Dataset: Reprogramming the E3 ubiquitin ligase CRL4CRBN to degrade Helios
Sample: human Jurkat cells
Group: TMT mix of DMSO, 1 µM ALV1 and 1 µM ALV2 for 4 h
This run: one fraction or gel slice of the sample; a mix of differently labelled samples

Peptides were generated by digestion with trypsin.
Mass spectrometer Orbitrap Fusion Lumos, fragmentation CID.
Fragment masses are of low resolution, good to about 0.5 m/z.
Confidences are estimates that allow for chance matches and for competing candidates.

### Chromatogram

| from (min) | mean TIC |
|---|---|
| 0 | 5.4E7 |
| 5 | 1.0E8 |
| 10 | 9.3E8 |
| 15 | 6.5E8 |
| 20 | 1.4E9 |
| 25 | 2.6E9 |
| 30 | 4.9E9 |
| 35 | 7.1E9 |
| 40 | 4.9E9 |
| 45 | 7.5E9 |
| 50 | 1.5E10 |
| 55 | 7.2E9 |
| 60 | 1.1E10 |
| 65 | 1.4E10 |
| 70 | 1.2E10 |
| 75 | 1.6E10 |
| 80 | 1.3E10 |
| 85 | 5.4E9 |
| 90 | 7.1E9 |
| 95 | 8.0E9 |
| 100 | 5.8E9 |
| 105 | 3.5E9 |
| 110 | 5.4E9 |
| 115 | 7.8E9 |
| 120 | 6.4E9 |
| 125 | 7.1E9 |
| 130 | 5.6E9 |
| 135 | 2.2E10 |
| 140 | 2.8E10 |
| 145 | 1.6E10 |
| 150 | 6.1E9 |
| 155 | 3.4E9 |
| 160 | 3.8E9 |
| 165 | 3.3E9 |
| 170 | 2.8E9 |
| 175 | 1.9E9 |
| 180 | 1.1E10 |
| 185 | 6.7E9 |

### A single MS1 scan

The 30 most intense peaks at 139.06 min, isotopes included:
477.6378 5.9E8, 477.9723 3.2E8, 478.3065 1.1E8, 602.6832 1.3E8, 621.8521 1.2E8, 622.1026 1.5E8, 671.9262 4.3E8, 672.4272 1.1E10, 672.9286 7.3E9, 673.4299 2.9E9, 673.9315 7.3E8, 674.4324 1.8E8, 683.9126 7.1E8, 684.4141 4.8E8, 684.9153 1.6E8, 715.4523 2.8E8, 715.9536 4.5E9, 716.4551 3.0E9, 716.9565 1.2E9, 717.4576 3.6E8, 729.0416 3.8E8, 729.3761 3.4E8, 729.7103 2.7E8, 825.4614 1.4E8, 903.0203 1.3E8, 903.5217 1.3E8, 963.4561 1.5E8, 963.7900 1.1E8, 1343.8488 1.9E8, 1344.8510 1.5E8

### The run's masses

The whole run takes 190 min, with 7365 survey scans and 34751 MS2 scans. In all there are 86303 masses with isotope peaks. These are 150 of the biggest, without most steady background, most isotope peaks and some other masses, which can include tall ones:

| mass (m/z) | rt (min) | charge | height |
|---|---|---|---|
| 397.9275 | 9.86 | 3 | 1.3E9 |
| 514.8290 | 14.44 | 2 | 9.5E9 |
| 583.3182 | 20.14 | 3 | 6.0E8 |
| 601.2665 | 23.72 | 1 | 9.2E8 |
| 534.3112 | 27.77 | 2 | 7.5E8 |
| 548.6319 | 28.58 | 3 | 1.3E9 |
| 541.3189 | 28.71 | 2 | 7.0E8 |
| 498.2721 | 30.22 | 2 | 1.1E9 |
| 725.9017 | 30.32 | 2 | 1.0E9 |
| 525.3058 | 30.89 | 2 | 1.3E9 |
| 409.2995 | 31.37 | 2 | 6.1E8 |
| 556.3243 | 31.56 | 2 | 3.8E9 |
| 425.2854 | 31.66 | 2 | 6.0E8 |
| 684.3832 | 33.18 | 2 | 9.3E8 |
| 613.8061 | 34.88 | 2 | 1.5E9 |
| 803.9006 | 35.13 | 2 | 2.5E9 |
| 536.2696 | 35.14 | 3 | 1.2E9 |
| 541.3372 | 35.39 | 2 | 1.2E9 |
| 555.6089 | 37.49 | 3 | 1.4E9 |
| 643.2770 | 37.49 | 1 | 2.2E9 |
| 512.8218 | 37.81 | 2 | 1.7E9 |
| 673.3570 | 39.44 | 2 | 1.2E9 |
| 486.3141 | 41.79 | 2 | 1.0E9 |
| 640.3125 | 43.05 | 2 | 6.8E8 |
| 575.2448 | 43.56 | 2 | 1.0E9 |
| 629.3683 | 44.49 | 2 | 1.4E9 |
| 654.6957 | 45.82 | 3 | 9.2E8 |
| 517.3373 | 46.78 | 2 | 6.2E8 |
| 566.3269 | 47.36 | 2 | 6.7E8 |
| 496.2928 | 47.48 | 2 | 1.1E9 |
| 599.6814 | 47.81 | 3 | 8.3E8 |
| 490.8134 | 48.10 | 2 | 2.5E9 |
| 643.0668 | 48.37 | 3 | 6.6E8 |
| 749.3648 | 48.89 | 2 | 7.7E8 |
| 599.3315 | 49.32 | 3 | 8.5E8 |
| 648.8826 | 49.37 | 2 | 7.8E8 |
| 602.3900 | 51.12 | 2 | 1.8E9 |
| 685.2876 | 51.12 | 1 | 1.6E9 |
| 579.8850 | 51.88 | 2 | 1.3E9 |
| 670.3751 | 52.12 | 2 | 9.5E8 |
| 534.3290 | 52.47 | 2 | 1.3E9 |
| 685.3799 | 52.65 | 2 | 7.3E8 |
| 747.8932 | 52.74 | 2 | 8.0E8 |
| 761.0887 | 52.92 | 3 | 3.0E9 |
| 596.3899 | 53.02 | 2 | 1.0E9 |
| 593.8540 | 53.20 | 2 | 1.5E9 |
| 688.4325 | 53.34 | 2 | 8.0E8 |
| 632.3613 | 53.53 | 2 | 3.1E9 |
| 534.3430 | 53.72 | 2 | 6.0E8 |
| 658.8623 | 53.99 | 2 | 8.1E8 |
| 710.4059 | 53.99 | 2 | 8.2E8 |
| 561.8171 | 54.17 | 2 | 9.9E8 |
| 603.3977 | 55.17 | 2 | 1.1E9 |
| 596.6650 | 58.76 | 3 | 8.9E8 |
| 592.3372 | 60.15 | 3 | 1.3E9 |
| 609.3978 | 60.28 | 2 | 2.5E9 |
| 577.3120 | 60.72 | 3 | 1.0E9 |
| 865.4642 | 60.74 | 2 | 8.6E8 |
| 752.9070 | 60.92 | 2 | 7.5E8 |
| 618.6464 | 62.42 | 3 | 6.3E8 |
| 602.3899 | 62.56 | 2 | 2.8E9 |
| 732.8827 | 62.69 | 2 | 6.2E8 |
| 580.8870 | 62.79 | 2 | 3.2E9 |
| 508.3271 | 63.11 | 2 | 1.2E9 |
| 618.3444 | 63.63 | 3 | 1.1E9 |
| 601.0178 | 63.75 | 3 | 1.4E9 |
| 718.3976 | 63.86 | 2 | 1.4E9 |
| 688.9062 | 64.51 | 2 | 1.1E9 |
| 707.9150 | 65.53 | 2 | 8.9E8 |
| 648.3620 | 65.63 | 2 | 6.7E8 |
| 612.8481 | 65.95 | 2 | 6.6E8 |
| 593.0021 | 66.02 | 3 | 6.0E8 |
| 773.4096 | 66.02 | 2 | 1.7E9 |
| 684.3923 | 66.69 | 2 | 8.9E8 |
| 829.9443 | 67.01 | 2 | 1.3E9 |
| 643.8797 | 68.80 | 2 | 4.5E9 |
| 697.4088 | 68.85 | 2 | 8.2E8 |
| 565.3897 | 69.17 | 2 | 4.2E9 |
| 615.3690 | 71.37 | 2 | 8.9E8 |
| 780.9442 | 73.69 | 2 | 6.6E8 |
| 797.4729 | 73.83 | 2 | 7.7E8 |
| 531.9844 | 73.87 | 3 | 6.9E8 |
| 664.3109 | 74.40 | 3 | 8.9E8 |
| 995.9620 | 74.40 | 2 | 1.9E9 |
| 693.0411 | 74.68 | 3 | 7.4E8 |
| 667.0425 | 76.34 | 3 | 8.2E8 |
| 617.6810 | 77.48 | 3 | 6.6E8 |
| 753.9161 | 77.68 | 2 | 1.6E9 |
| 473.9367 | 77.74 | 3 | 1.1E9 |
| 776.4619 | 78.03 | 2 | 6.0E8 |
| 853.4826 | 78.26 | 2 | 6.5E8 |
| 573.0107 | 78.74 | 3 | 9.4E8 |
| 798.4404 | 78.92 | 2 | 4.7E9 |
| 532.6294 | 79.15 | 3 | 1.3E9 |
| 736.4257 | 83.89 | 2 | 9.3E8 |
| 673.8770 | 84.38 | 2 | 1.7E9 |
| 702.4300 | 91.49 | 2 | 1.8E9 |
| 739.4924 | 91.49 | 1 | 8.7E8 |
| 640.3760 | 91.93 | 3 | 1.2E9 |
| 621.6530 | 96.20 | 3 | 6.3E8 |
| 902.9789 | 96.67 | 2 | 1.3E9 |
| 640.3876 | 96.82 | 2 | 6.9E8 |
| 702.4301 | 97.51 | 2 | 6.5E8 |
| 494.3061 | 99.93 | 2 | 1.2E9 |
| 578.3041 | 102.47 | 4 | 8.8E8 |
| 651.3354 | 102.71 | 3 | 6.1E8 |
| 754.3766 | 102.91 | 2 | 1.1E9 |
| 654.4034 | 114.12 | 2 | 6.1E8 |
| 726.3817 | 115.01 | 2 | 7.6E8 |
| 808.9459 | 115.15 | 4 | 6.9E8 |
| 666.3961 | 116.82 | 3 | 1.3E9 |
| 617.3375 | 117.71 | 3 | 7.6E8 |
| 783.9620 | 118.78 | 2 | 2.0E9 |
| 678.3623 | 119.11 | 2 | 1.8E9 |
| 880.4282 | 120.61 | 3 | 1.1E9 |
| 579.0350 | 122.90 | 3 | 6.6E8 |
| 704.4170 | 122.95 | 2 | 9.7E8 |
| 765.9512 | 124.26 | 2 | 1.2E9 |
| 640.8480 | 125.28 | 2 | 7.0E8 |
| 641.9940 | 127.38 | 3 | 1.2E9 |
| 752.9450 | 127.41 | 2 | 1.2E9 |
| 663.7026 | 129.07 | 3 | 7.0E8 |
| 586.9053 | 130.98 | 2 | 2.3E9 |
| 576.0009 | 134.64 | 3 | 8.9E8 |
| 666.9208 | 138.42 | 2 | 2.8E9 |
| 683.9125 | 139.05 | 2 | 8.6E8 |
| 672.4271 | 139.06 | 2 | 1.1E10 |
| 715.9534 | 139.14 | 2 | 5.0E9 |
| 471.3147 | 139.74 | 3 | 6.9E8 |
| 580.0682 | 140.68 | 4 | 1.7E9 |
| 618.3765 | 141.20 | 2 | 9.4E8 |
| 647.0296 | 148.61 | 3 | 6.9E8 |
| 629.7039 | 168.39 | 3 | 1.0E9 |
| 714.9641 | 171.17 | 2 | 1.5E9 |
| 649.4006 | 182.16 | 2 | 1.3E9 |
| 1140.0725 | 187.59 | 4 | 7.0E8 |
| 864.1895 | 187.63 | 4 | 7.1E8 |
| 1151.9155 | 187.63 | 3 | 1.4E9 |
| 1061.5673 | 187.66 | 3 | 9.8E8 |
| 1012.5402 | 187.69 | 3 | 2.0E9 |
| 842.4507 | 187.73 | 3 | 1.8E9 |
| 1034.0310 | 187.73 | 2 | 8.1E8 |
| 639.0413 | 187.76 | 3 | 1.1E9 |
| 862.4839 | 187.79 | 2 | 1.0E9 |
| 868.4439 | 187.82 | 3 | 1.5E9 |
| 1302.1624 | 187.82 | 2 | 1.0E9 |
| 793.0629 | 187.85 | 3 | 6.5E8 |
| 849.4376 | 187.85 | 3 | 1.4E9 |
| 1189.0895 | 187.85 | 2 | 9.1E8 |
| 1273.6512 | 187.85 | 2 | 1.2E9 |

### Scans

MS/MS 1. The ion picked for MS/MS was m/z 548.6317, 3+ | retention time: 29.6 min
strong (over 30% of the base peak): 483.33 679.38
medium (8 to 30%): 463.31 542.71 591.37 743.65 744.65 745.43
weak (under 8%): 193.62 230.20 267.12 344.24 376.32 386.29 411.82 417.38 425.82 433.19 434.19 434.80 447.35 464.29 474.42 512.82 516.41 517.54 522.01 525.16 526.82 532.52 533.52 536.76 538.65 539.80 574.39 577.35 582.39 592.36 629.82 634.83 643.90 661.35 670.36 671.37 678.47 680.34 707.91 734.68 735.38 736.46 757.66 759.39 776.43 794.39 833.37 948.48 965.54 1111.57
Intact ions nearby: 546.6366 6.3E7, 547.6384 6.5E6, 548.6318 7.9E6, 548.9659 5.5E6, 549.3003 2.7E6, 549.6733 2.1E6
Ranked matches:
- [TMT6plex]-RFPGYDSESK[TMT6plex] | 99%
From: Large ribosomal subunit protein uL18 (RPL5, P46777)
Assigned peaks:
483.33: b(6)++
679.38: y(4)+
463.31: y(2)+
591.37: b(8)++
542.71: p-H2O+++
670.36: b(4)-NH3+
516.41: b(2)-NH3+
526.82: b(7)++
376.32: y(1)+
680.34: y(4)+ M+1
794.39: y(5)+
634.83: b(9)++
344.24: b(4)++
965.54: b(6)+
425.82: b(5)++
1111.57: y(8)+
517.54: b(2)-NH3+ M+1
464.29: y(2)+ M+1
671.37: b(4)-NH3+ M+1

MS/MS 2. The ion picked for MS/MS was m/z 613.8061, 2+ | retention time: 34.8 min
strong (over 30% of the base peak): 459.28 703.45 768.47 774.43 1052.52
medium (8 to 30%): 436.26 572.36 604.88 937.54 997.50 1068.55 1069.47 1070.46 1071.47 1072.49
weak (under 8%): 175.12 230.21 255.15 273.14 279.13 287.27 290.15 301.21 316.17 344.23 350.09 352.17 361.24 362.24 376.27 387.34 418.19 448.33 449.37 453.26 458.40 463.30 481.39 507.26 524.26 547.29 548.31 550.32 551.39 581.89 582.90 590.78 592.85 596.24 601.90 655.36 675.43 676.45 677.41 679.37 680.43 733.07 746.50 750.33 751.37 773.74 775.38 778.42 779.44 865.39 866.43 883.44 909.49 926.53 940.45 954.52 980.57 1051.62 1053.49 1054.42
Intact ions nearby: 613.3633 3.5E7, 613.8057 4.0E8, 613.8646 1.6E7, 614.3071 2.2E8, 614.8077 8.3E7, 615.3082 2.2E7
Ranked matches:
- [TMT6plex]-GGDLMAYDR | 99%
From: Heterogeneous nuclear ribonucleoprotein K (HNRNPK, P61978)
Assigned peaks:
768.47: y(6)+
459.28: b(3)+
1052.52: b(8)+
774.43: b(6)+
703.45: b(5)+
572.36: b(4)+
937.54: b(7)+
604.88: p-H2O++
436.26: y(3)-NH3+
175.12: y(1)+
273.14: y(2)-NH3+
524.26: y(4)+
655.36: y(5)+
940.45: y(8)+
1053.49: b(8)+ M+1
675.43: a(5)+
507.26: y(4)-NH3+
909.49: a(7)+
746.50: a(6)+
453.26: y(3)+
344.23: b(2)+
287.27: b(1)+
775.38: b(6)+ M+1

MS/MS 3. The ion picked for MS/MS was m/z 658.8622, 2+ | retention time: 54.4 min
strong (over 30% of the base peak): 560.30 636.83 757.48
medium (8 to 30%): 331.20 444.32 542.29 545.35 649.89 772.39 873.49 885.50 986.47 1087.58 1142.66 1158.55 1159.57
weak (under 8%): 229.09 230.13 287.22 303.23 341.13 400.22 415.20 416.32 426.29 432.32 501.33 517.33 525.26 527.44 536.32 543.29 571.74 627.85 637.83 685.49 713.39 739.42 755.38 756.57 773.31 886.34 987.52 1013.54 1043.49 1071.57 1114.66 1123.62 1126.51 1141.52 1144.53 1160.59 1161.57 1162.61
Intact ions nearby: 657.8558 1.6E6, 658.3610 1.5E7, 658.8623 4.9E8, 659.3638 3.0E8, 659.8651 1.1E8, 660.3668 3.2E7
Ranked matches:
- [TMT6plex]-TLTPDQWAR | 99%
From: BolA-like protein 2 (BOLA2, Q9H3K6)
Assigned peaks:
757.48: b(5)+
560.30: y(4)+
545.35: b(3)+
772.39: y(6)+
649.89: p-H2O++
885.50: b(6)+
986.47: y(8)+
873.49: y(7)+
444.32: b(2)+
331.20: b(1)+
542.29: y(4)-H2O+
1142.66: b(8)+
1071.57: b(7)+
527.44: b(3)-H2O+
415.20: y(3)-NH3+
303.23: a(1)+
517.33: a(3)+
773.31: y(6)+ M+1
987.52: y(8)+ M+1
886.34: b(6)+ M+1

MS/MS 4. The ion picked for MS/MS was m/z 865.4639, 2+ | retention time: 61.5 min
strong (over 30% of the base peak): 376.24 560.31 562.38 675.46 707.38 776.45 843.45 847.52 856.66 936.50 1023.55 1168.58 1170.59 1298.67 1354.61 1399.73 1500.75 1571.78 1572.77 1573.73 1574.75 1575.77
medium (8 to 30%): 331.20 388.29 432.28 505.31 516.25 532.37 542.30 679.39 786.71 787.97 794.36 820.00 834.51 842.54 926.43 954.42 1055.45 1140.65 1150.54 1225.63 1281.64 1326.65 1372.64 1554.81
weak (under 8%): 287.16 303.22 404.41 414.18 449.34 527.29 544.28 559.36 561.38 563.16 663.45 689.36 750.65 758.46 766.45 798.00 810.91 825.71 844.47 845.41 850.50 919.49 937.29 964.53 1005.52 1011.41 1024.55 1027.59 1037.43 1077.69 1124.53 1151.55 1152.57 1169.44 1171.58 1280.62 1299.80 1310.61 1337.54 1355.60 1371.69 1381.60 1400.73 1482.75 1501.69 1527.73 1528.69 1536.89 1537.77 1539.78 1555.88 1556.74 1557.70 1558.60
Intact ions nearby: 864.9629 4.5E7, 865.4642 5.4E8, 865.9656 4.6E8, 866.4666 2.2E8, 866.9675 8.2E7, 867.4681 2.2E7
Ranked matches:
- [TMT6plex]-TTQFSC[Carbamidomethyl]TLGEK[TMT6plex] | 99%
From: Fatty acid-binding protein 5 (FABP5, Q01469)
Assigned peaks:
856.66: p-H2O++
1023.55: y(7)+
1354.61: b(10)+
562.38: y(3)+
1170.59: y(8)+
1399.73: y(10)+
707.38: b(4)+
376.24: y(1)+
560.31: b(3)+
1168.58: b(8)+
1298.67: y(9)+
675.46: y(4)+
936.50: y(6)+
776.45: y(5)+
1055.45: b(7)+
794.36: b(5)+
954.42: b(6)+
331.20: b(1)+
1225.63: b(9)+
679.39: a(4)+
1150.54: b(8)-H2O+
505.31: y(2)+
432.28: b(2)+
542.30: b(3)-H2O+
532.37: a(3)+
1281.64: y(9)-NH3+
926.43: a(6)+
1326.65: a(10)+
1171.58: y(8)+ M+1
1037.43: b(7)-H2O+
1169.44: b(8)+ M+1
1355.60: b(10)+ M+1
1381.60: y(10)-H2O+
766.45: a(5)+
1280.62: y(9)-H2O+
414.18: b(2)-H2O+
1005.52: y(7)-H2O+
758.46: y(5)-H2O+
1024.55: y(7)+ M+1
404.41: a(2)+
1152.57: y(8)-H2O+
1400.73: y(10)+ M+1
919.49: y(6)-NH3+
303.22: a(1)+
689.36: b(4)-H2O+
1337.54: b(10)-NH3+
544.28: y(3)-H2O+
561.38: b(3)+ M+1
1299.80: y(9)+ M+1

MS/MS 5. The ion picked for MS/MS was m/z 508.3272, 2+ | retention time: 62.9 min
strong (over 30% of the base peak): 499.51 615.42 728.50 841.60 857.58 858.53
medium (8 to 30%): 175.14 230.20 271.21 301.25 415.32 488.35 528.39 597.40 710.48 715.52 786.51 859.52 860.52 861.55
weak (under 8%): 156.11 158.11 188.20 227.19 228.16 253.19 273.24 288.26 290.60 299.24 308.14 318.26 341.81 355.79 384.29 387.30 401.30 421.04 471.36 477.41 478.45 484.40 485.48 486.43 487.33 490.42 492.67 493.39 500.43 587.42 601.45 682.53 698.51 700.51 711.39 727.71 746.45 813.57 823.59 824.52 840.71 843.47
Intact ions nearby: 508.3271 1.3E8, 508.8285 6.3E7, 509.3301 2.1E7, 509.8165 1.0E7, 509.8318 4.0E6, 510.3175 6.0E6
Ranked matches:
- [TMT6plex]-ANLSLLR | 99%
From: Splicing factor, proline- and glutamine-rich (SFPQ, P23246)
Assigned peaks:
728.50: b(5)+
841.60: b(6)+
499.51: p-H2O++
615.42: b(4)+
175.14: y(1)+
715.52: y(6)+
597.40: b(4)-H2O+
710.48: b(5)-H2O+
415.32: b(2)+
528.39: b(3)+
271.21: y(2)-NH3+
301.25: b(1)+
488.35: y(4)+
601.45: y(5)+
700.51: a(5)+
273.24: a(1)+
813.57: a(6)+
158.11: y(1)-NH3+
698.51: y(6)-NH3+
384.29: y(3)-NH3+
288.26: y(2)+
401.30: y(3)+
471.36: y(4)-NH3+

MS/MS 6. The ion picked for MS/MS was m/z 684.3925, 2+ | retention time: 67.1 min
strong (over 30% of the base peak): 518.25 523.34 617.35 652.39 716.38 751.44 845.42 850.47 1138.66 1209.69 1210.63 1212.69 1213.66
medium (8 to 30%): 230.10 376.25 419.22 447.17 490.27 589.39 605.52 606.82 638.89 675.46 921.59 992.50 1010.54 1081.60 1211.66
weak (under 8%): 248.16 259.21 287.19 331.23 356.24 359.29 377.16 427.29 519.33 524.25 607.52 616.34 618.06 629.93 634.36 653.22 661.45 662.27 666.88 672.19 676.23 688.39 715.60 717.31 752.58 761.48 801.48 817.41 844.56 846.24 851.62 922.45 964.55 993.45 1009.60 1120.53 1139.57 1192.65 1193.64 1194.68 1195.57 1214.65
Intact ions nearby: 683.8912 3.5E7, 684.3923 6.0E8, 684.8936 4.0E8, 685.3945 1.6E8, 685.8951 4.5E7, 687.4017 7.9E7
Ranked matches:
- [TMT6plex]-GC[Carbamidomethyl]AVVEFK[TMT6plex] | 99%
From: Heterogeneous nuclear ribonucleoprotein M (HNRNPM, P52272)
Assigned peaks:
523.34: y(2)+
751.44: y(4)+
617.35: b(4)+
845.42: b(6)+
652.39: y(3)+
716.38: b(5)+
518.25: b(3)+
850.47: y(5)+
921.59: y(6)+
376.25: y(1)+
447.17: b(2)+
992.50: b(7)+
589.39: a(4)+
675.46: p-H2O++
1081.60: y(7)+
490.27: a(3)+
419.22: a(2)+
817.41: a(6)+
287.19: b(1)+
634.36: y(3)-H2O+
964.55: a(7)+
846.24: b(6)+ M+1
688.39: a(5)+
524.25: y(2)+ M+1
653.22: y(3)+ M+1
752.58: y(4)+ M+1
993.45: b(7)+ M+1
717.31: b(5)+ M+1
259.21: a(1)+
922.45: y(6)+ M+1
851.62: y(5)+ M+1
377.16: y(1)+ M+1
519.33: b(3)+ M+1

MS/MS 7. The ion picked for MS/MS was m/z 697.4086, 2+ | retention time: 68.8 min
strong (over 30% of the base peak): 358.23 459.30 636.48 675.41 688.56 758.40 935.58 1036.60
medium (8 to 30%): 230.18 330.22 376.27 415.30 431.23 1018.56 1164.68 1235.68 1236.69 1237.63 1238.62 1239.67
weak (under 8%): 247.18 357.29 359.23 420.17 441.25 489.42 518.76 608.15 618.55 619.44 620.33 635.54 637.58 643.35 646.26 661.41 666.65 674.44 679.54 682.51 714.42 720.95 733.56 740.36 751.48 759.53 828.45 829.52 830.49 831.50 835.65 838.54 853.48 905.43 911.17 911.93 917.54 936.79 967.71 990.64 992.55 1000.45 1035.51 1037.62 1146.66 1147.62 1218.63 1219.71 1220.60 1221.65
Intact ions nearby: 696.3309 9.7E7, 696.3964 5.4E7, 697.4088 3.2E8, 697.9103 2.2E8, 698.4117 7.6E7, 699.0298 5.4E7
Ranked matches:
- [TMT6plex]-QTPSDFLK[TMT6plex] | 99%
From: U6 snRNA-associated Sm-like protein LSm6 (LSM6, P62312)
Assigned peaks:
636.48: y(3)+
758.40: b(5)+
935.58: y(6)+
688.56: p-H2O++
1036.60: y(7)+
459.30: b(2)+
358.23: b(1)+
1018.56: b(7)+
376.27: y(1)+
330.22: a(1)+
431.23: a(2)+
489.42: y(2)+
905.43: b(6)+
751.48: y(4)+
618.55: y(3)-H2O+
838.54: y(5)+
740.36: b(5)-H2O+
1037.62: y(7)+ M+1
441.25: b(2)-H2O+
643.35: b(4)+
637.58: y(3)+ M+1
917.54: y(6)-H2O+
759.53: b(5)+ M+1

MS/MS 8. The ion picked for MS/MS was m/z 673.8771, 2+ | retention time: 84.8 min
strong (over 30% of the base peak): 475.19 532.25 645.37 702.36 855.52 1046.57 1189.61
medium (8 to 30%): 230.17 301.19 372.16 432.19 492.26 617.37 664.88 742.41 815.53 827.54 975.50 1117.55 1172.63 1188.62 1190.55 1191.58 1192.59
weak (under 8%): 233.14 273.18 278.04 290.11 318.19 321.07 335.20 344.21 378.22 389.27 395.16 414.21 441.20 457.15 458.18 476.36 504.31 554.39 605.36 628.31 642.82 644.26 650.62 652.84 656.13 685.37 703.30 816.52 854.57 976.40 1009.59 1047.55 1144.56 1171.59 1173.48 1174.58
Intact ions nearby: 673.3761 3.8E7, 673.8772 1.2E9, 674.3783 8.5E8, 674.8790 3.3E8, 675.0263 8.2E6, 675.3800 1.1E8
Ranked matches:
- [TMT6plex]-AAC[Carbamidomethyl]LPLPGYR | 99%
From: Plastin-2 (LCP1, P13796)
Assigned peaks:
855.52: b(6)+
702.36: y(6)+
645.37: b(4)+
475.19: y(4)-NH3+
1046.57: y(9)+
532.25: b(3)+
975.50: y(8)+
492.26: y(4)+
815.53: y(7)+
827.54: a(6)+
301.19: b(1)+
372.16: b(2)+
1172.63: b(9)+
664.88: p-H2O++
617.37: a(4)+
742.41: b(5)+
273.18: a(1)+
504.31: a(3)+
1009.59: b(8)+
1144.56: a(9)+
628.31: b(4)-NH3+
344.21: a(2)+
703.30: y(6)+ M+1
1047.55: y(9)+ M+1
605.36: y(5)+
976.40: y(8)+ M+1
685.37: y(6)-NH3+
395.16: y(3)+
816.52: y(7)+ M+1
1173.48: b(9)+ M+1
476.36: y(4)-NH3+ M+1

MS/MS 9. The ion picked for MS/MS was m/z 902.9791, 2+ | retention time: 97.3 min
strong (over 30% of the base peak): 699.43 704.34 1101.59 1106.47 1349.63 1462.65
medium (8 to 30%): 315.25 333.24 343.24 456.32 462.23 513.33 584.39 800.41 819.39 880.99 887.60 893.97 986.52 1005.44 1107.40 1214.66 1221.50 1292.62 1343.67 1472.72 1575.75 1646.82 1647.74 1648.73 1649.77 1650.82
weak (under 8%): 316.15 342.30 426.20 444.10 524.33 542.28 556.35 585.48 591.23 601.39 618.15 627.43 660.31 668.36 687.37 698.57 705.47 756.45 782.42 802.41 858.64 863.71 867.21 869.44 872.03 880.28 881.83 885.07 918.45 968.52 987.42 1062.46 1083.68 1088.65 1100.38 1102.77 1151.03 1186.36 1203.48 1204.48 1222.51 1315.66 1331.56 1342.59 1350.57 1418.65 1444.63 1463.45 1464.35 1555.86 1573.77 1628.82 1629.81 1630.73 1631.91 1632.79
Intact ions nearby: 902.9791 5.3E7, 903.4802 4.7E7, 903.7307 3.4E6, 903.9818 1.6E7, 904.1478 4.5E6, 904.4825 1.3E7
Ranked matches:
- [TMT6plex]-ILGADTSVDLEETGR | 99%
From: ATP synthase F(1) complex subunit alpha, mitochondrial (ATP5F1A, P25705)
Assigned peaks:
704.34: y(6)+
1101.59: b(9)+
1106.47: y(10)+
699.43: b(5)+
1462.65: y(14)+
1349.63: y(13)+
1343.67: b(11)+
456.32: b(2)+
343.24: b(1)+
893.97: p-H2O++
1221.50: y(11)+
1472.72: b(12)+
462.23: y(4)+
513.33: b(3)+
584.39: b(4)+
1107.40: y(10)+ M+1
1292.62: y(12)+
315.25: a(1)+
1005.44: y(9)+
800.41: b(6)+
819.39: y(7)+
986.52: b(8)+
333.24: y(3)+
887.60: b(7)+
1214.66: b(10)+
869.44: b(7)-H2O+
968.52: b(8)-H2O+
1350.57: y(13)+ M+1
1444.63: y(14)-H2O+
918.45: y(8)+
591.23: y(5)+
1102.77: b(9)+ M+1
705.47: y(6)+ M+1
1630.73: b(14)+
556.35: a(4)+
1088.65: y(10)-H2O+
1083.68: b(9)-H2O+
1203.48: y(11)-H2O+
1331.56: y(13)-H2O+
1631.91: b(14)+ M+1
585.48: b(4)+ M+1
1222.51: y(11)+ M+1
1573.77: b(13)+

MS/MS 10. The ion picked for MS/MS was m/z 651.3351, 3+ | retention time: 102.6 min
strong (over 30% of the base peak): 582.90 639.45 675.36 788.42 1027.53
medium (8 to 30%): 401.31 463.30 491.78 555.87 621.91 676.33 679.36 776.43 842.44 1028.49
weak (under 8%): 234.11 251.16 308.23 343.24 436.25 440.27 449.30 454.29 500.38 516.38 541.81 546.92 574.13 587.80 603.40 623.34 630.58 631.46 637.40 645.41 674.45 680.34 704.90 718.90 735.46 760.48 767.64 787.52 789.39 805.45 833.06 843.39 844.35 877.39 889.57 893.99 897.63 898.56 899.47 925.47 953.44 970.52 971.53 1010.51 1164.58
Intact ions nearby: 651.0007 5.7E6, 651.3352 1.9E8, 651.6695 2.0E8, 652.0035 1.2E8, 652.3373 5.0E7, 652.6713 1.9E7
Ranked matches:
- [TMT6plex]-IC[Carbamidomethyl]GDIHGQYYDLLR | 99%
From: Serine/threonine-protein phosphatase PP1-alpha catalytic subunit (PPP1CA, P62136) (or a close relative)
Assigned peaks:
675.36: b(4)+
639.45: y(10)++
1027.53: y(8)+
788.42: b(5)+
582.90: y(9)++
776.43: b(11)++
555.87: b(8)++
842.44: y(6)+
463.30: b(6)++
401.31: y(3)+
1028.49: y(8)+ M+1
491.78: b(7)++
676.33: b(4)+ M+1
679.36: y(5)+
970.52: y(7)+
833.06: b(12)++
637.40: b(9)++
789.39: b(5)+ M+1
516.38: y(4)+
889.57: b(13)++
1010.51: y(8)-NH3+
925.47: b(6)+
843.39: y(6)+ M+1
1164.58: y(9)+
971.53: y(7)+ M+1
680.34: y(5)+ M+1

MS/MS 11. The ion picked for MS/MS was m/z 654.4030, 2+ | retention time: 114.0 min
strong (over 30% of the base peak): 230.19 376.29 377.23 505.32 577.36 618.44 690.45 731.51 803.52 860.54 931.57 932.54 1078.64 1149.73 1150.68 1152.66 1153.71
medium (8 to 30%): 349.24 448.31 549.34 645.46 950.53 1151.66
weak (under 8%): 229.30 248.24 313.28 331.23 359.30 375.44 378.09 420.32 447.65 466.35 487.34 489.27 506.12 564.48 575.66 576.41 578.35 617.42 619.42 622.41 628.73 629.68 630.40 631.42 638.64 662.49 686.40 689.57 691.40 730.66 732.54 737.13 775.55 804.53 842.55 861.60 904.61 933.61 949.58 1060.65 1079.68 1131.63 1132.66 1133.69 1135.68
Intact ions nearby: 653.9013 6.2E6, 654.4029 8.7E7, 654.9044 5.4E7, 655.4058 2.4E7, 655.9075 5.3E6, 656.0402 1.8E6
Ranked matches:
- [TMT6plex]-FAEIIEK[TMT6plex] | 99%
From: Cytosol aminopeptidase (LAP3, P28838)
Assigned peaks:
577.36: b(3)+
931.57: y(6)+
618.44: y(3)+
731.51: y(4)+
690.45: b(4)+
376.29: y(1)+
505.32: y(2)+
860.54: y(5)+
803.52: b(5)+
448.31: b(2)+
645.46: p-H2O++
349.24: a(1)+
549.34: a(3)+
420.32: a(2)+
842.55: y(5)-H2O+
662.49: a(4)+
487.34: y(2)-H2O+
775.55: a(5)+
904.61: a(6)+
578.35: b(3)+ M+1
732.54: y(4)+ M+1
804.53: b(5)+ M+1
691.40: b(4)+ M+1
861.60: y(5)+ M+1
619.42: y(3)+ M+1
506.12: y(2)+ M+1

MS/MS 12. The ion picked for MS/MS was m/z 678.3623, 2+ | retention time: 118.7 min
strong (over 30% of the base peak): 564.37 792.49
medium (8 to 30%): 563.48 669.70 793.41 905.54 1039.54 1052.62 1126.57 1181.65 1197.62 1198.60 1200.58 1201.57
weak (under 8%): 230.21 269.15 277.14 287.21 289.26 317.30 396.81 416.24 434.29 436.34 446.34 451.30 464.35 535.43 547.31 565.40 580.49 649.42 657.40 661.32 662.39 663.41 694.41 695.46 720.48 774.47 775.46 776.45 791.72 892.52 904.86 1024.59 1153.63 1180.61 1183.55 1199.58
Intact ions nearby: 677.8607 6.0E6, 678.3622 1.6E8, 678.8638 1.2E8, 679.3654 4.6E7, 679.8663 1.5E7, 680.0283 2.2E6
Ranked matches:
- [TMT6plex]-SFVNDIFER | 99%
From: Histone H2B type 1-J (H2BC11, P06899) (or a close relative)
Assigned peaks:
792.49: b(5)+
564.37: y(4)+
905.54: b(6)+
1181.65: b(8)+
669.70: p-H2O++
1052.62: b(7)+
1039.54: y(8)+
793.41: y(6)+
563.48: b(3)+
464.35: b(2)+
892.52: y(7)+
434.29: y(3)-NH3+
317.30: b(1)+
451.30: y(3)+
436.34: a(2)+
287.21: y(2)-NH3+
535.43: a(3)+
565.40: y(4)+ M+1

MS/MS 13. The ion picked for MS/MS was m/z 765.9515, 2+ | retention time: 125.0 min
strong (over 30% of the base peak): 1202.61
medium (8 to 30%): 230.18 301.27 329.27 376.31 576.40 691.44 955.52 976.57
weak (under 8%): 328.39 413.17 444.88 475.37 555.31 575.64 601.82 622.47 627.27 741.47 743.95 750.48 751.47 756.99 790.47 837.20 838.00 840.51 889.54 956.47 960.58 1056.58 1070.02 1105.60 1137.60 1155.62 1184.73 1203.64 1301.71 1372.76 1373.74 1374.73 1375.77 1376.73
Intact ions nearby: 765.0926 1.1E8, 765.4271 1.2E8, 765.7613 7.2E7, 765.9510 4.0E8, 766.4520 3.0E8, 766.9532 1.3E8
Ranked matches:
- [TMT6plex]-VPEWVDTVK[TMT6plex] | 99%
From: Small ribosomal subunit protein eS19 (RPS19, P39019)
Assigned peaks:
1202.61: y(8)+
576.40: y(3)+
329.27: b(1)+
955.52: b(6)+
301.27: a(1)+
976.57: y(6)+
376.31: y(1)+
691.44: y(4)+
555.31: b(3)+
601.82: y(8)++
1203.64: y(8)+ M+1
790.47: y(5)+
1155.62: b(8)+
475.37: y(2)+
741.47: b(4)+
840.51: b(5)+
1056.58: b(7)+
1184.73: y(8)-H2O+
1137.60: b(8)-H2O+
956.47: b(6)+ M+1

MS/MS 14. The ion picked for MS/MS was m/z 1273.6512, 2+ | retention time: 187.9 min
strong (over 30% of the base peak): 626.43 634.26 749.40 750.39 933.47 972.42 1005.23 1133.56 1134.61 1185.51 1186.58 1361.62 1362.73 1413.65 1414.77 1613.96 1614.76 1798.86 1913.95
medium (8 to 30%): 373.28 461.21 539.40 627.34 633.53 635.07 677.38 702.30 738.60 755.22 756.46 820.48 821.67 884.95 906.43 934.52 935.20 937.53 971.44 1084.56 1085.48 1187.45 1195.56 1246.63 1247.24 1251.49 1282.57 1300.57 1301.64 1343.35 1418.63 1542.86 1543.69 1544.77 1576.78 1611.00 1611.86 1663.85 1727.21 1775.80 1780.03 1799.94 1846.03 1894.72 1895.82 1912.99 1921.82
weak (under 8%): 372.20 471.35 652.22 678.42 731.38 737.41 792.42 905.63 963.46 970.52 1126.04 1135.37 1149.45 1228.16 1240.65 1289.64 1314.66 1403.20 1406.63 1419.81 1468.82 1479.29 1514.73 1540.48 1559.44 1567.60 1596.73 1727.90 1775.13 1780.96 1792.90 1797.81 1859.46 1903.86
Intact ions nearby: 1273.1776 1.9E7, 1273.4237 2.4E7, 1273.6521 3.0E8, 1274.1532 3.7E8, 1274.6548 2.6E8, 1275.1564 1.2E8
Ranked matches:
- [TMT6plex]-AAFDDAIAELDTLSEESYK[TMT6plex] | 99%
From: 14-3-3 protein epsilon (YWHAE, P62258)
Assigned peaks:
749.40: b(5)+
634.26: b(4)+
1361.62: b(11)+
933.47: b(7)+
1362.73: b(11)+ M+1
1133.56: b(9)+
1185.51: y(8)+
626.43: y(3)+
750.39: b(5)+ M+1
1613.96: y(12)+
1134.61: b(9)+ M+1
1413.65: y(10)+
971.44: y(6)+
934.52: b(7)+ M+1
1912.99: y(15)+
1246.63: b(10)+
820.48: b(6)+
539.40: y(2)+
635.07: b(4)+ M+1
1542.86: y(11)+
627.34: y(3)+ M+1
821.67: b(6)+ M+1
1300.57: y(9)+
1543.69: y(11)+ M+1
1282.57: y(9)-H2O+
1084.56: y(7)+
1797.81: y(14)+
372.20: b(2)+
737.41: y(4)-H2O+
792.42: a(6)+
731.38: b(5)-H2O+
1596.73: y(12)-NH3+
1903.86: b(16)-NH3+

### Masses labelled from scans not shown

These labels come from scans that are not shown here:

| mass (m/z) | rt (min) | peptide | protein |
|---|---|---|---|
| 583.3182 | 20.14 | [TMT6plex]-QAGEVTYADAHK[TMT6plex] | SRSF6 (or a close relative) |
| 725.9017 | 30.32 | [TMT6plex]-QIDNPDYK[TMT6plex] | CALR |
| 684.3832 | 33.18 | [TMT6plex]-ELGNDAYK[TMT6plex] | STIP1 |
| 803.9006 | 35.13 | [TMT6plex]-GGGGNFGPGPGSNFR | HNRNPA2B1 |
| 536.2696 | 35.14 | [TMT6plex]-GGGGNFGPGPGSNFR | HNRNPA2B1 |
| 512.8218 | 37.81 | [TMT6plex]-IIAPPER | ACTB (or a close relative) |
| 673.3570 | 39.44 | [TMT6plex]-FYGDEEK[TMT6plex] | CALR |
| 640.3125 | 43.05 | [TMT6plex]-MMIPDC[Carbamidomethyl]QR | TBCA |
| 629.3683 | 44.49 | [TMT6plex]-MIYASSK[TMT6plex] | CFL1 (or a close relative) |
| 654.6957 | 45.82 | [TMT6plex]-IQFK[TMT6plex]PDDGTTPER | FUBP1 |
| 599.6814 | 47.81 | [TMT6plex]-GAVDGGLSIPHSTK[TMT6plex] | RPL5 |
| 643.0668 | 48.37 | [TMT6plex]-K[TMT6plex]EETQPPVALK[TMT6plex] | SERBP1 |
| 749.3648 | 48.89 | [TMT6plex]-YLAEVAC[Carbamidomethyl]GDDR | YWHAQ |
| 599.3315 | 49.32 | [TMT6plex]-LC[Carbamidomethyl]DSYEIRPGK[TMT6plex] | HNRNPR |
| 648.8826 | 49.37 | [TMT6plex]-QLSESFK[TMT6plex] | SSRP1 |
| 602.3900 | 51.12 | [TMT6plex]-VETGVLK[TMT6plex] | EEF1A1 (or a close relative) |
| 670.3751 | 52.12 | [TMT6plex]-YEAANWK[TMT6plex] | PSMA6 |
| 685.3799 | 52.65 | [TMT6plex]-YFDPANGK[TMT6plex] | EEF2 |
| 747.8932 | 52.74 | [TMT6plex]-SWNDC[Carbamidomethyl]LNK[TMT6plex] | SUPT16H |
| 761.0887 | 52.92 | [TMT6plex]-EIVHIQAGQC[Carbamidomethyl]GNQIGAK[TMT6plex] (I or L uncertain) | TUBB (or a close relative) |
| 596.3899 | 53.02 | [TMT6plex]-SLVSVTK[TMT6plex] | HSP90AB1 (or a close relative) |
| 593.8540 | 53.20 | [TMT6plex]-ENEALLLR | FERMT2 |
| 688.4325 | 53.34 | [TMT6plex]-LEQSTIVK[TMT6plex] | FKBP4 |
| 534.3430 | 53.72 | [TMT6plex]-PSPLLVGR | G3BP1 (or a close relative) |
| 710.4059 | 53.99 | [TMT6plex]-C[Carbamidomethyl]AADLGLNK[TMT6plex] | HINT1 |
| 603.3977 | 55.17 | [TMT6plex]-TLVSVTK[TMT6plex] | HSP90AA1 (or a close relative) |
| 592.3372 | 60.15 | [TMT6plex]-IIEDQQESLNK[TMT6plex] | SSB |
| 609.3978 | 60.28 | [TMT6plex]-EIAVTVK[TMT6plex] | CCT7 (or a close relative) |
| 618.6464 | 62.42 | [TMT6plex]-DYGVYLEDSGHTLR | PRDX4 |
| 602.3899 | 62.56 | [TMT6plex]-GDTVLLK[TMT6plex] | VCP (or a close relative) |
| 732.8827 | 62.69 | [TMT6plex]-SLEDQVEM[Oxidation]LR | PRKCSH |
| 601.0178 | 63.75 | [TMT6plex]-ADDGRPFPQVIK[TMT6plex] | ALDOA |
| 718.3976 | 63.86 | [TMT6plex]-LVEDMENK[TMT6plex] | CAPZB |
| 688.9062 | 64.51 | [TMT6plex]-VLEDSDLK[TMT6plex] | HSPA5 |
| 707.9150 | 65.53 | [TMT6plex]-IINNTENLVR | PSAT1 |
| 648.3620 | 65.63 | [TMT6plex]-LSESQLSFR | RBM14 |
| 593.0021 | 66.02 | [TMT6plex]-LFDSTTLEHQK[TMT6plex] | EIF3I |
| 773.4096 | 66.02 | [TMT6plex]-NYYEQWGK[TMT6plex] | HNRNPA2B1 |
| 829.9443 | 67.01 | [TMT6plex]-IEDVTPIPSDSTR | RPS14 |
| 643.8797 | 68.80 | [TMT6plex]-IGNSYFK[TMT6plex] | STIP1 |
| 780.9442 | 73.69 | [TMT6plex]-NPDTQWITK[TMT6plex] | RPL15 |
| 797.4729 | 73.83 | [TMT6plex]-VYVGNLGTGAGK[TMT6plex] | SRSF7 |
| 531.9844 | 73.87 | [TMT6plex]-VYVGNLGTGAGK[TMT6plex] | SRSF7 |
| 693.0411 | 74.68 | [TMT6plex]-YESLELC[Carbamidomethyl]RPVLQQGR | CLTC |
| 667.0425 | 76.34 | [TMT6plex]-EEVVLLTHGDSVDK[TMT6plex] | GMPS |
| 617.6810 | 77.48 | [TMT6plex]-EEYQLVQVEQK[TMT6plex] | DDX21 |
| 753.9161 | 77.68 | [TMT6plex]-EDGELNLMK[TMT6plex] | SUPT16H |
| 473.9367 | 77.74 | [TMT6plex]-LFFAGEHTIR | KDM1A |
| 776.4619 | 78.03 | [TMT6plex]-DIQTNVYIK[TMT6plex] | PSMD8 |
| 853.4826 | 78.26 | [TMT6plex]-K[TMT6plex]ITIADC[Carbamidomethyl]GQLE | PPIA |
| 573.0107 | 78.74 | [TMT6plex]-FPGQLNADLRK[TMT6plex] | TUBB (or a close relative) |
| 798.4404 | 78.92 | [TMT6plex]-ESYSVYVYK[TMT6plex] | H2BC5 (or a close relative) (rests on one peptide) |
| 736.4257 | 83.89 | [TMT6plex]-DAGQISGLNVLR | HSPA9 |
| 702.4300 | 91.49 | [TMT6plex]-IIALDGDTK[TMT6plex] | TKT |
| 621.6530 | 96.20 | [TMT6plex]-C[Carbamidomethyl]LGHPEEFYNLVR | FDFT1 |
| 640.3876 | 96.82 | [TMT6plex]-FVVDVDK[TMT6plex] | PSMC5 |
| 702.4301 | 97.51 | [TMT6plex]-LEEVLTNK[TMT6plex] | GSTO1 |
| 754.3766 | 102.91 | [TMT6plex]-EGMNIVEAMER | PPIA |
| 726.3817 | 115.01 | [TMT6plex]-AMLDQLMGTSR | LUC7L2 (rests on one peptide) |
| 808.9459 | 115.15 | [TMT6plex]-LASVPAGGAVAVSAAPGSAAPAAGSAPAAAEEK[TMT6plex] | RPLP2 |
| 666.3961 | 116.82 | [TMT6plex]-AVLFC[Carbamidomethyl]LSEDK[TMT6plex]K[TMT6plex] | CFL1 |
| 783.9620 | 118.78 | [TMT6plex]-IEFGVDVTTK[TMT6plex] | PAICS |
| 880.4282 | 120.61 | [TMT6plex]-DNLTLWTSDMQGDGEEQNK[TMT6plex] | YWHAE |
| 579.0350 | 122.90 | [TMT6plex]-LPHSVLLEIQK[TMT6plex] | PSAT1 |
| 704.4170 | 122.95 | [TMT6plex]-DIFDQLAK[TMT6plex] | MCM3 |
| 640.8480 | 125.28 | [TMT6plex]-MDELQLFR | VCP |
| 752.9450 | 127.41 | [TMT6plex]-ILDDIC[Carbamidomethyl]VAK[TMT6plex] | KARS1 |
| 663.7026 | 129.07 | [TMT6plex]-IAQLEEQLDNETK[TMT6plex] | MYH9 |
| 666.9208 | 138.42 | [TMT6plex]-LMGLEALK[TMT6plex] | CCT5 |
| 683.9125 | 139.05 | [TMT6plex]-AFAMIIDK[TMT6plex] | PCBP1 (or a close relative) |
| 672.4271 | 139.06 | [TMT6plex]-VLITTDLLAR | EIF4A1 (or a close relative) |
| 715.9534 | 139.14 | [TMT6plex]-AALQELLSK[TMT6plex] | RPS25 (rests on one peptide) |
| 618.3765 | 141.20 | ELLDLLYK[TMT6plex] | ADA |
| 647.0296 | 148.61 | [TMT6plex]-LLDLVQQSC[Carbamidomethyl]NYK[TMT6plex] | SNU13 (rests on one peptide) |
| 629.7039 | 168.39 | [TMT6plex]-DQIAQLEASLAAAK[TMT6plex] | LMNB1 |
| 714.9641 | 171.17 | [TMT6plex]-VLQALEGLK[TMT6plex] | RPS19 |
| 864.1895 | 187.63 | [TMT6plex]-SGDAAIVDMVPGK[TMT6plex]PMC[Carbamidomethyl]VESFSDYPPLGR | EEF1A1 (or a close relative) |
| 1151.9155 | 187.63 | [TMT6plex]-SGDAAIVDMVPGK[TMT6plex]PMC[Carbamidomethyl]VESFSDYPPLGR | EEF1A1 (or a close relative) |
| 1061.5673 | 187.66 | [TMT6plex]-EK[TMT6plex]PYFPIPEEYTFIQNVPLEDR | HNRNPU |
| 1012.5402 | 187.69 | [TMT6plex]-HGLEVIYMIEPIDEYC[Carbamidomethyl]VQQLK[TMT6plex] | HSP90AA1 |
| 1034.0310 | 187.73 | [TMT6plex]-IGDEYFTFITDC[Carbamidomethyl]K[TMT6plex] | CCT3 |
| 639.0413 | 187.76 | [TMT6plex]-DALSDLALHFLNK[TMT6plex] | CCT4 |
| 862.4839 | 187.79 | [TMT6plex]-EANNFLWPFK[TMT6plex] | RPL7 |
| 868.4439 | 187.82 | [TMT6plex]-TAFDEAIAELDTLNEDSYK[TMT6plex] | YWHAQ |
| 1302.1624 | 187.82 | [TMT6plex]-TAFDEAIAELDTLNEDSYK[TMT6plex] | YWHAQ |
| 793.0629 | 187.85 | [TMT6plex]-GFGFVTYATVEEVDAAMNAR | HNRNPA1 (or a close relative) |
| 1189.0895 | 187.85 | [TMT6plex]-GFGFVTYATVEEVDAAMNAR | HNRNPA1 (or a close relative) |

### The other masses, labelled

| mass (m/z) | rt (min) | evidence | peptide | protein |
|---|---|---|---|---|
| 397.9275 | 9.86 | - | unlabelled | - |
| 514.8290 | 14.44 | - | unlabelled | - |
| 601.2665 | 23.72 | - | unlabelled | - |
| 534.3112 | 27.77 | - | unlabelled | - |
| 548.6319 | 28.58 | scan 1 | [TMT6plex]-RFPGYDSESK[TMT6plex] | RPL5 |
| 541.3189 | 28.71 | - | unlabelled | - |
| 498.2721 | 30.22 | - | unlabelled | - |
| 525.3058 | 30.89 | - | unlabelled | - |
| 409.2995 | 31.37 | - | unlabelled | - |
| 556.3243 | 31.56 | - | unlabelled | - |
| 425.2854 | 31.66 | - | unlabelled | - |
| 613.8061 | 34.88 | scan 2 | [TMT6plex]-GGDLMAYDR | HNRNPK |
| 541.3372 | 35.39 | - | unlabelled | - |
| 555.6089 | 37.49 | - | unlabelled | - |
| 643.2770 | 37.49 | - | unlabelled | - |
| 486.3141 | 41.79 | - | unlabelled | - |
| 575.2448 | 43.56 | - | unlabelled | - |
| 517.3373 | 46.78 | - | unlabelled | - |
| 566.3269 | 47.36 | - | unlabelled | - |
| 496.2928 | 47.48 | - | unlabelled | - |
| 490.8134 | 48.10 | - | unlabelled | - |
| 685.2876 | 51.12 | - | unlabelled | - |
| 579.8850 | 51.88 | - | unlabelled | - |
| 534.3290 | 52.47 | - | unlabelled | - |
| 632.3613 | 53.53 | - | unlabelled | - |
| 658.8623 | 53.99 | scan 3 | [TMT6plex]-TLTPDQWAR | BOLA2 |
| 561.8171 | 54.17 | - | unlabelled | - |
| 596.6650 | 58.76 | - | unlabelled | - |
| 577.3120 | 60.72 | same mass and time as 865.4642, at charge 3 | [TMT6plex]-TTQFSC[Carbamidomethyl]TLGEK[TMT6plex] | FABP5 |
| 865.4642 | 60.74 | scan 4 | [TMT6plex]-TTQFSC[Carbamidomethyl]TLGEK[TMT6plex] | FABP5 |
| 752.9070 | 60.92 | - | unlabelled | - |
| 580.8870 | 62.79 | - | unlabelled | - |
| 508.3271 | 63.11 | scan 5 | [TMT6plex]-ANLSLLR | SFPQ |
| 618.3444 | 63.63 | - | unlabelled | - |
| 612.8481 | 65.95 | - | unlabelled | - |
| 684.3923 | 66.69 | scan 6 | [TMT6plex]-GC[Carbamidomethyl]AVVEFK[TMT6plex] | HNRNPM |
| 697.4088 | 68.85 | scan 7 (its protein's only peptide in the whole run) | [TMT6plex]-QTPSDFLK[TMT6plex] | LSM6 (rests on one peptide) |
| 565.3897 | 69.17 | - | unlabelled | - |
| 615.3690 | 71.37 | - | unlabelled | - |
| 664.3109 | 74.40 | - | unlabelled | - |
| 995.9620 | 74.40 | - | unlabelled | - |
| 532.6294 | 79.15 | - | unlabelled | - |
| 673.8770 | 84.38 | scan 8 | [TMT6plex]-AAC[Carbamidomethyl]LPLPGYR | LCP1 |
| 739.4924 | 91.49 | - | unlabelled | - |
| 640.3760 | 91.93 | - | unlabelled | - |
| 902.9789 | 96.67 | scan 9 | [TMT6plex]-ILGADTSVDLEETGR | ATP5F1A |
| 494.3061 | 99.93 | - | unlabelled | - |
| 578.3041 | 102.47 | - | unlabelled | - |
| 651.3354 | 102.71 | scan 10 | [TMT6plex]-IC[Carbamidomethyl]GDIHGQYYDLLR | PPP1CA (or a close relative) |
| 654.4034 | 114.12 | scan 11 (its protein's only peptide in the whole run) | [TMT6plex]-FAEIIEK[TMT6plex] | LAP3 (rests on one peptide) |
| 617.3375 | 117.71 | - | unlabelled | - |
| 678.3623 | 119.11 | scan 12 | [TMT6plex]-SFVNDIFER | H2BC11 (or a close relative) |
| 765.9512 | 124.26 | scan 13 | [TMT6plex]-VPEWVDTVK[TMT6plex] | RPS19 |
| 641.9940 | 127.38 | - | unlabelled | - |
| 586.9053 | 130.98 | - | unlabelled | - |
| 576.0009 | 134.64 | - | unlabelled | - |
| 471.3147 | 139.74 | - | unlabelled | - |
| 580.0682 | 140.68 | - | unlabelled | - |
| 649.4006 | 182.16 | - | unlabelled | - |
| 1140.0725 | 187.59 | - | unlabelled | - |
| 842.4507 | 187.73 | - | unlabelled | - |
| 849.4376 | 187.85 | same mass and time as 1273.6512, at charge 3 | [TMT6plex]-AAFDDAIAELDTLSEESYK[TMT6plex] | YWHAE |
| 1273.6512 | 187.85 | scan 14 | [TMT6plex]-AAFDDAIAELDTLSEESYK[TMT6plex] | YWHAE |

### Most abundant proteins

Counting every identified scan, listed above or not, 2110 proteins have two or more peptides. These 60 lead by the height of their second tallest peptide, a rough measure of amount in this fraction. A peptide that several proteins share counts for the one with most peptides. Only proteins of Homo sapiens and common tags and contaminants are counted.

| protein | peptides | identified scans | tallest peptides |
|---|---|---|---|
| Elongation factor 1-alpha 1 (EEF1A1, P68104) (or a close relative) | 15 | 63 | 6.6E9 1.8E9 1.4E9 |
| Histone H2B type 1-J (H2BC11, P06899) (or a close relative) | 9 | 41 | 1.4E10 1.8E9 9.8E6 |
| Heterogeneous nuclear ribonucleoproteins A2/B1 (HNRNPA2B1, P22626) | 14 | 63 | 2.5E9 1.7E9 5.5E8 |
| Cofilin-1 (CFL1, P23528) | 8 | 26 | 1.4E9 1.3E9 2.1E8 |
| 14-3-3 protein epsilon (YWHAE, P62258) | 7 | 71 | 1.2E10 1.2E9 1.1E9 |
| Stress-induced-phosphoprotein 1 (STIP1, P31948) | 11 | 22 | 4.5E9 1.2E9 9.3E8 |
| Small ribosomal subunit protein eS19 (RPS19, P39019) | 2 | 8 | 1.5E9 1.2E9 |
| Heat shock protein HSP 90-alpha (HSP90AA1, P07900) | 28 | 47 | 2.0E9 1.1E9 3.6E8 |
| Calreticulin (CALR, P27797) | 6 | 16 | 1.2E9 1.0E9 4.7E8 |
| Tubulin beta chain (TUBB, P07437) | 22 | 61 | 3.0E9 9.4E8 4.2E8 |
| Large ribosomal subunit protein uL18 (RPL5, P46777) | 2 | 5 | 1.3E9 8.3E8 |
| FACT complex subunit SPT16 (SUPT16H, Q9Y5B9) | 9 | 24 | 1.6E9 8.0E8 1.2E8 |
| 14-3-3 protein theta (YWHAQ, P27348) | 3 | 7 | 1.5E9 7.7E8 1.2E7 |
| Transitional endoplasmic reticulum ATPase (VCP, P55072) | 10 | 21 | 2.8E9 7.0E8 1.0E8 |
| Phosphoserine aminotransferase (PSAT1, Q9Y617) | 4 | 10 | 8.9E8 6.6E8 5.7E8 |
| Peptidyl-prolyl cis-trans isomerase A (PPIA, P62937) | 8 | 58 | 1.1E9 6.5E8 2.0E8 |
| GTP-binding nuclear protein Ran (RAN, P62826) | 8 | 16 | 3.3E9 5.7E8 3.4E7 |
| Plastin-2 (LCP1, P13796) | 18 | 26 | 1.7E9 5.6E8 3.9E8 |
| Bifunctional phosphoribosylaminoimidazole carboxylase/phosphoribosylaminoimidazole succinocarboxamide synthetase (PAICS, P22234) | 2 | 9 | 2.0E9 5.4E8 |
| Heat shock protein HSP 90-beta (HSP90AB1, P08238) | 15 | 91 | 1.0E9 5.3E8 1.1E8 |
| Actin, cytoplasmic 1 (ACTB, P60709) | 23 | 57 | 1.7E9 5.0E8 3.0E8 |
| Eukaryotic translation initiation factor 3 subunit I (EIF3I, Q13347) | 4 | 7 | 6.0E8 5.0E8 5.6E6 |
| Myosin-9 (MYH9, P35579) | 22 | 54 | 7.0E8 4.6E8 3.8E8 |
| Adenosine deaminase (ADA, P00813) | 12 | 17 | 9.4E8 4.5E8 4.6E7 |
| Clathrin heavy chain 1 (CLTC, Q00610) | 15 | 21 | 7.4E8 4.3E8 1.1E8 |
| Fatty acid-binding protein 5 (FABP5, Q01469) | 4 | 24 | 8.6E8 4.2E8 6.9E7 |
| Lamin-B1 (LMNB1, P20700) | 9 | 39 | 1.0E9 4.0E8 4.0E8 |
| Spectrin alpha chain, non-erythrocytic 1 (SPTAN1, Q13813) | 24 | 36 | 4.3E8 4.0E8 3.5E8 |
| Lupus La protein (SSB, P05455) | 3 | 6 | 1.3E9 4.0E8 2.3E6 |
| Elongation factor 2 (EEF2, P13639) | 14 | 20 | 7.3E8 3.9E8 8.5E7 |
| Dipeptidyl peptidase 3 (DPP3, Q9NY33) | 8 | 12 | 4.4E8 3.8E8 2.9E7 |
| T-complex protein 1 subunit theta (CCT8, P50990) | 10 | 18 | 1.2E9 3.5E8 7.1E7 |
| Phosphoglycerate mutase 1 (PGAM1, P18669) | 7 | 14 | 5.2E8 3.4E8 1.8E8 |
| Double-stranded RNA-specific adenosine deaminase (ADAR, P55265) | 11 | 30 | 3.9E8 3.3E8 7.1E7 |
| Peptidyl-prolyl cis-trans isomerase FKBP4 (FKBP4, Q02790) | 10 | 13 | 8.0E8 3.3E8 2.7E8 |
| Alanine--tRNA ligase, cytoplasmic (AARS1, P49588) | 5 | 6 | 3.8E8 3.3E8 2.1E8 |
| Heterogeneous nuclear ribonucleoprotein L (HNRNPL, P14866) | 13 | 31 | 5.5E8 3.2E8 1.5E8 |
| RNA-splicing ligase RtcB homolog (RTCB, Q9Y3I0) | 5 | 19 | 4.7E8 3.2E8 3.6E7 |
| Proliferation-associated protein 2G4 (PA2G4, Q9UQ80) | 5 | 18 | 5.7E8 3.2E8 3.4E7 |
| Heat shock 70 kDa protein 4 (HSPA4, P34932) | 16 | 34 | 4.0E8 3.1E8 2.9E8 |
| Prohibitin-2 (PHB2, Q99623) | 3 | 4 | 5.6E8 3.1E8 7.0E6 |
| Elongation factor 1-delta (EEF1D, P29692) | 6 | 23 | 3.6E8 3.0E8 1.2E7 |
| T-complex protein 1 subunit alpha (TCP1, P17987) | 12 | 19 | 4.2E8 3.0E8 2.8E8 |
| BolA-like protein 2 (BOLA2, Q9H3K6) | 3 | 7 | 8.1E8 3.0E8 1.0E6 |
| Pyruvate kinase PKM (PKM, P14618) | 18 | 40 | 1.4E9 2.9E8 2.7E8 |
| Stress-70 protein, mitochondrial (HSPA9, P38646) | 6 | 25 | 9.3E8 2.9E8 2.8E8 |
| Proteasome subunit alpha type-3 (PSMA3, P25788) | 3 | 27 | 4.2E8 2.8E8 1.3E7 |
| Eukaryotic translation initiation factor 3 subunit A (EIF3A, Q14152) | 13 | 25 | 3.4E8 2.8E8 1.4E8 |
| Lysine--tRNA ligase (KARS1, Q15046) | 6 | 22 | 1.2E9 2.7E8 3.8E7 |
| Splicing factor U2AF 65 kDa subunit (U2AF2, P26368) | 6 | 13 | 3.8E8 2.7E8 1.9E7 |
| Large ribosomal subunit protein uL1 (RPL10A, P62906) | 3 | 8 | 5.1E8 2.7E8 3.2E7 |
| ATP-dependent RNA helicase A (DHX9, Q08211) | 10 | 44 | 4.3E8 2.6E8 2.0E8 |
| DNA replication licensing factor MCM3 (MCM3, P25205) | 5 | 7 | 9.7E8 2.6E8 8.0E7 |
| Destrin (DSTN, P60981) | 2 | 3 | 3.0E8 2.6E8 |
| Tubulin--tyrosine ligase-like protein 12 (TTLL12, Q14166) | 2 | 2 | 5.1E8 2.6E8 |
| DNA topoisomerase 2-alpha (TOP2A, P11388) | 12 | 35 | 3.3E8 2.5E8 5.5E7 |
| T-complex protein 1 subunit epsilon (CCT5, P48643) | 7 | 30 | 2.8E9 2.5E8 8.8E7 |
| Peroxiredoxin-1 (PRDX1, Q06830) | 7 | 13 | 9.3E9 2.5E8 1.0E8 |
| Gamma-interferon-inducible protein 16 (IFI16, Q16666) | 9 | 27 | 3.6E8 2.4E8 4.5E7 |
| Rho guanine nucleotide exchange factor 2 (ARHGEF2, Q92974) | 5 | 6 | 2.5E8 2.4E8 6.8E7 |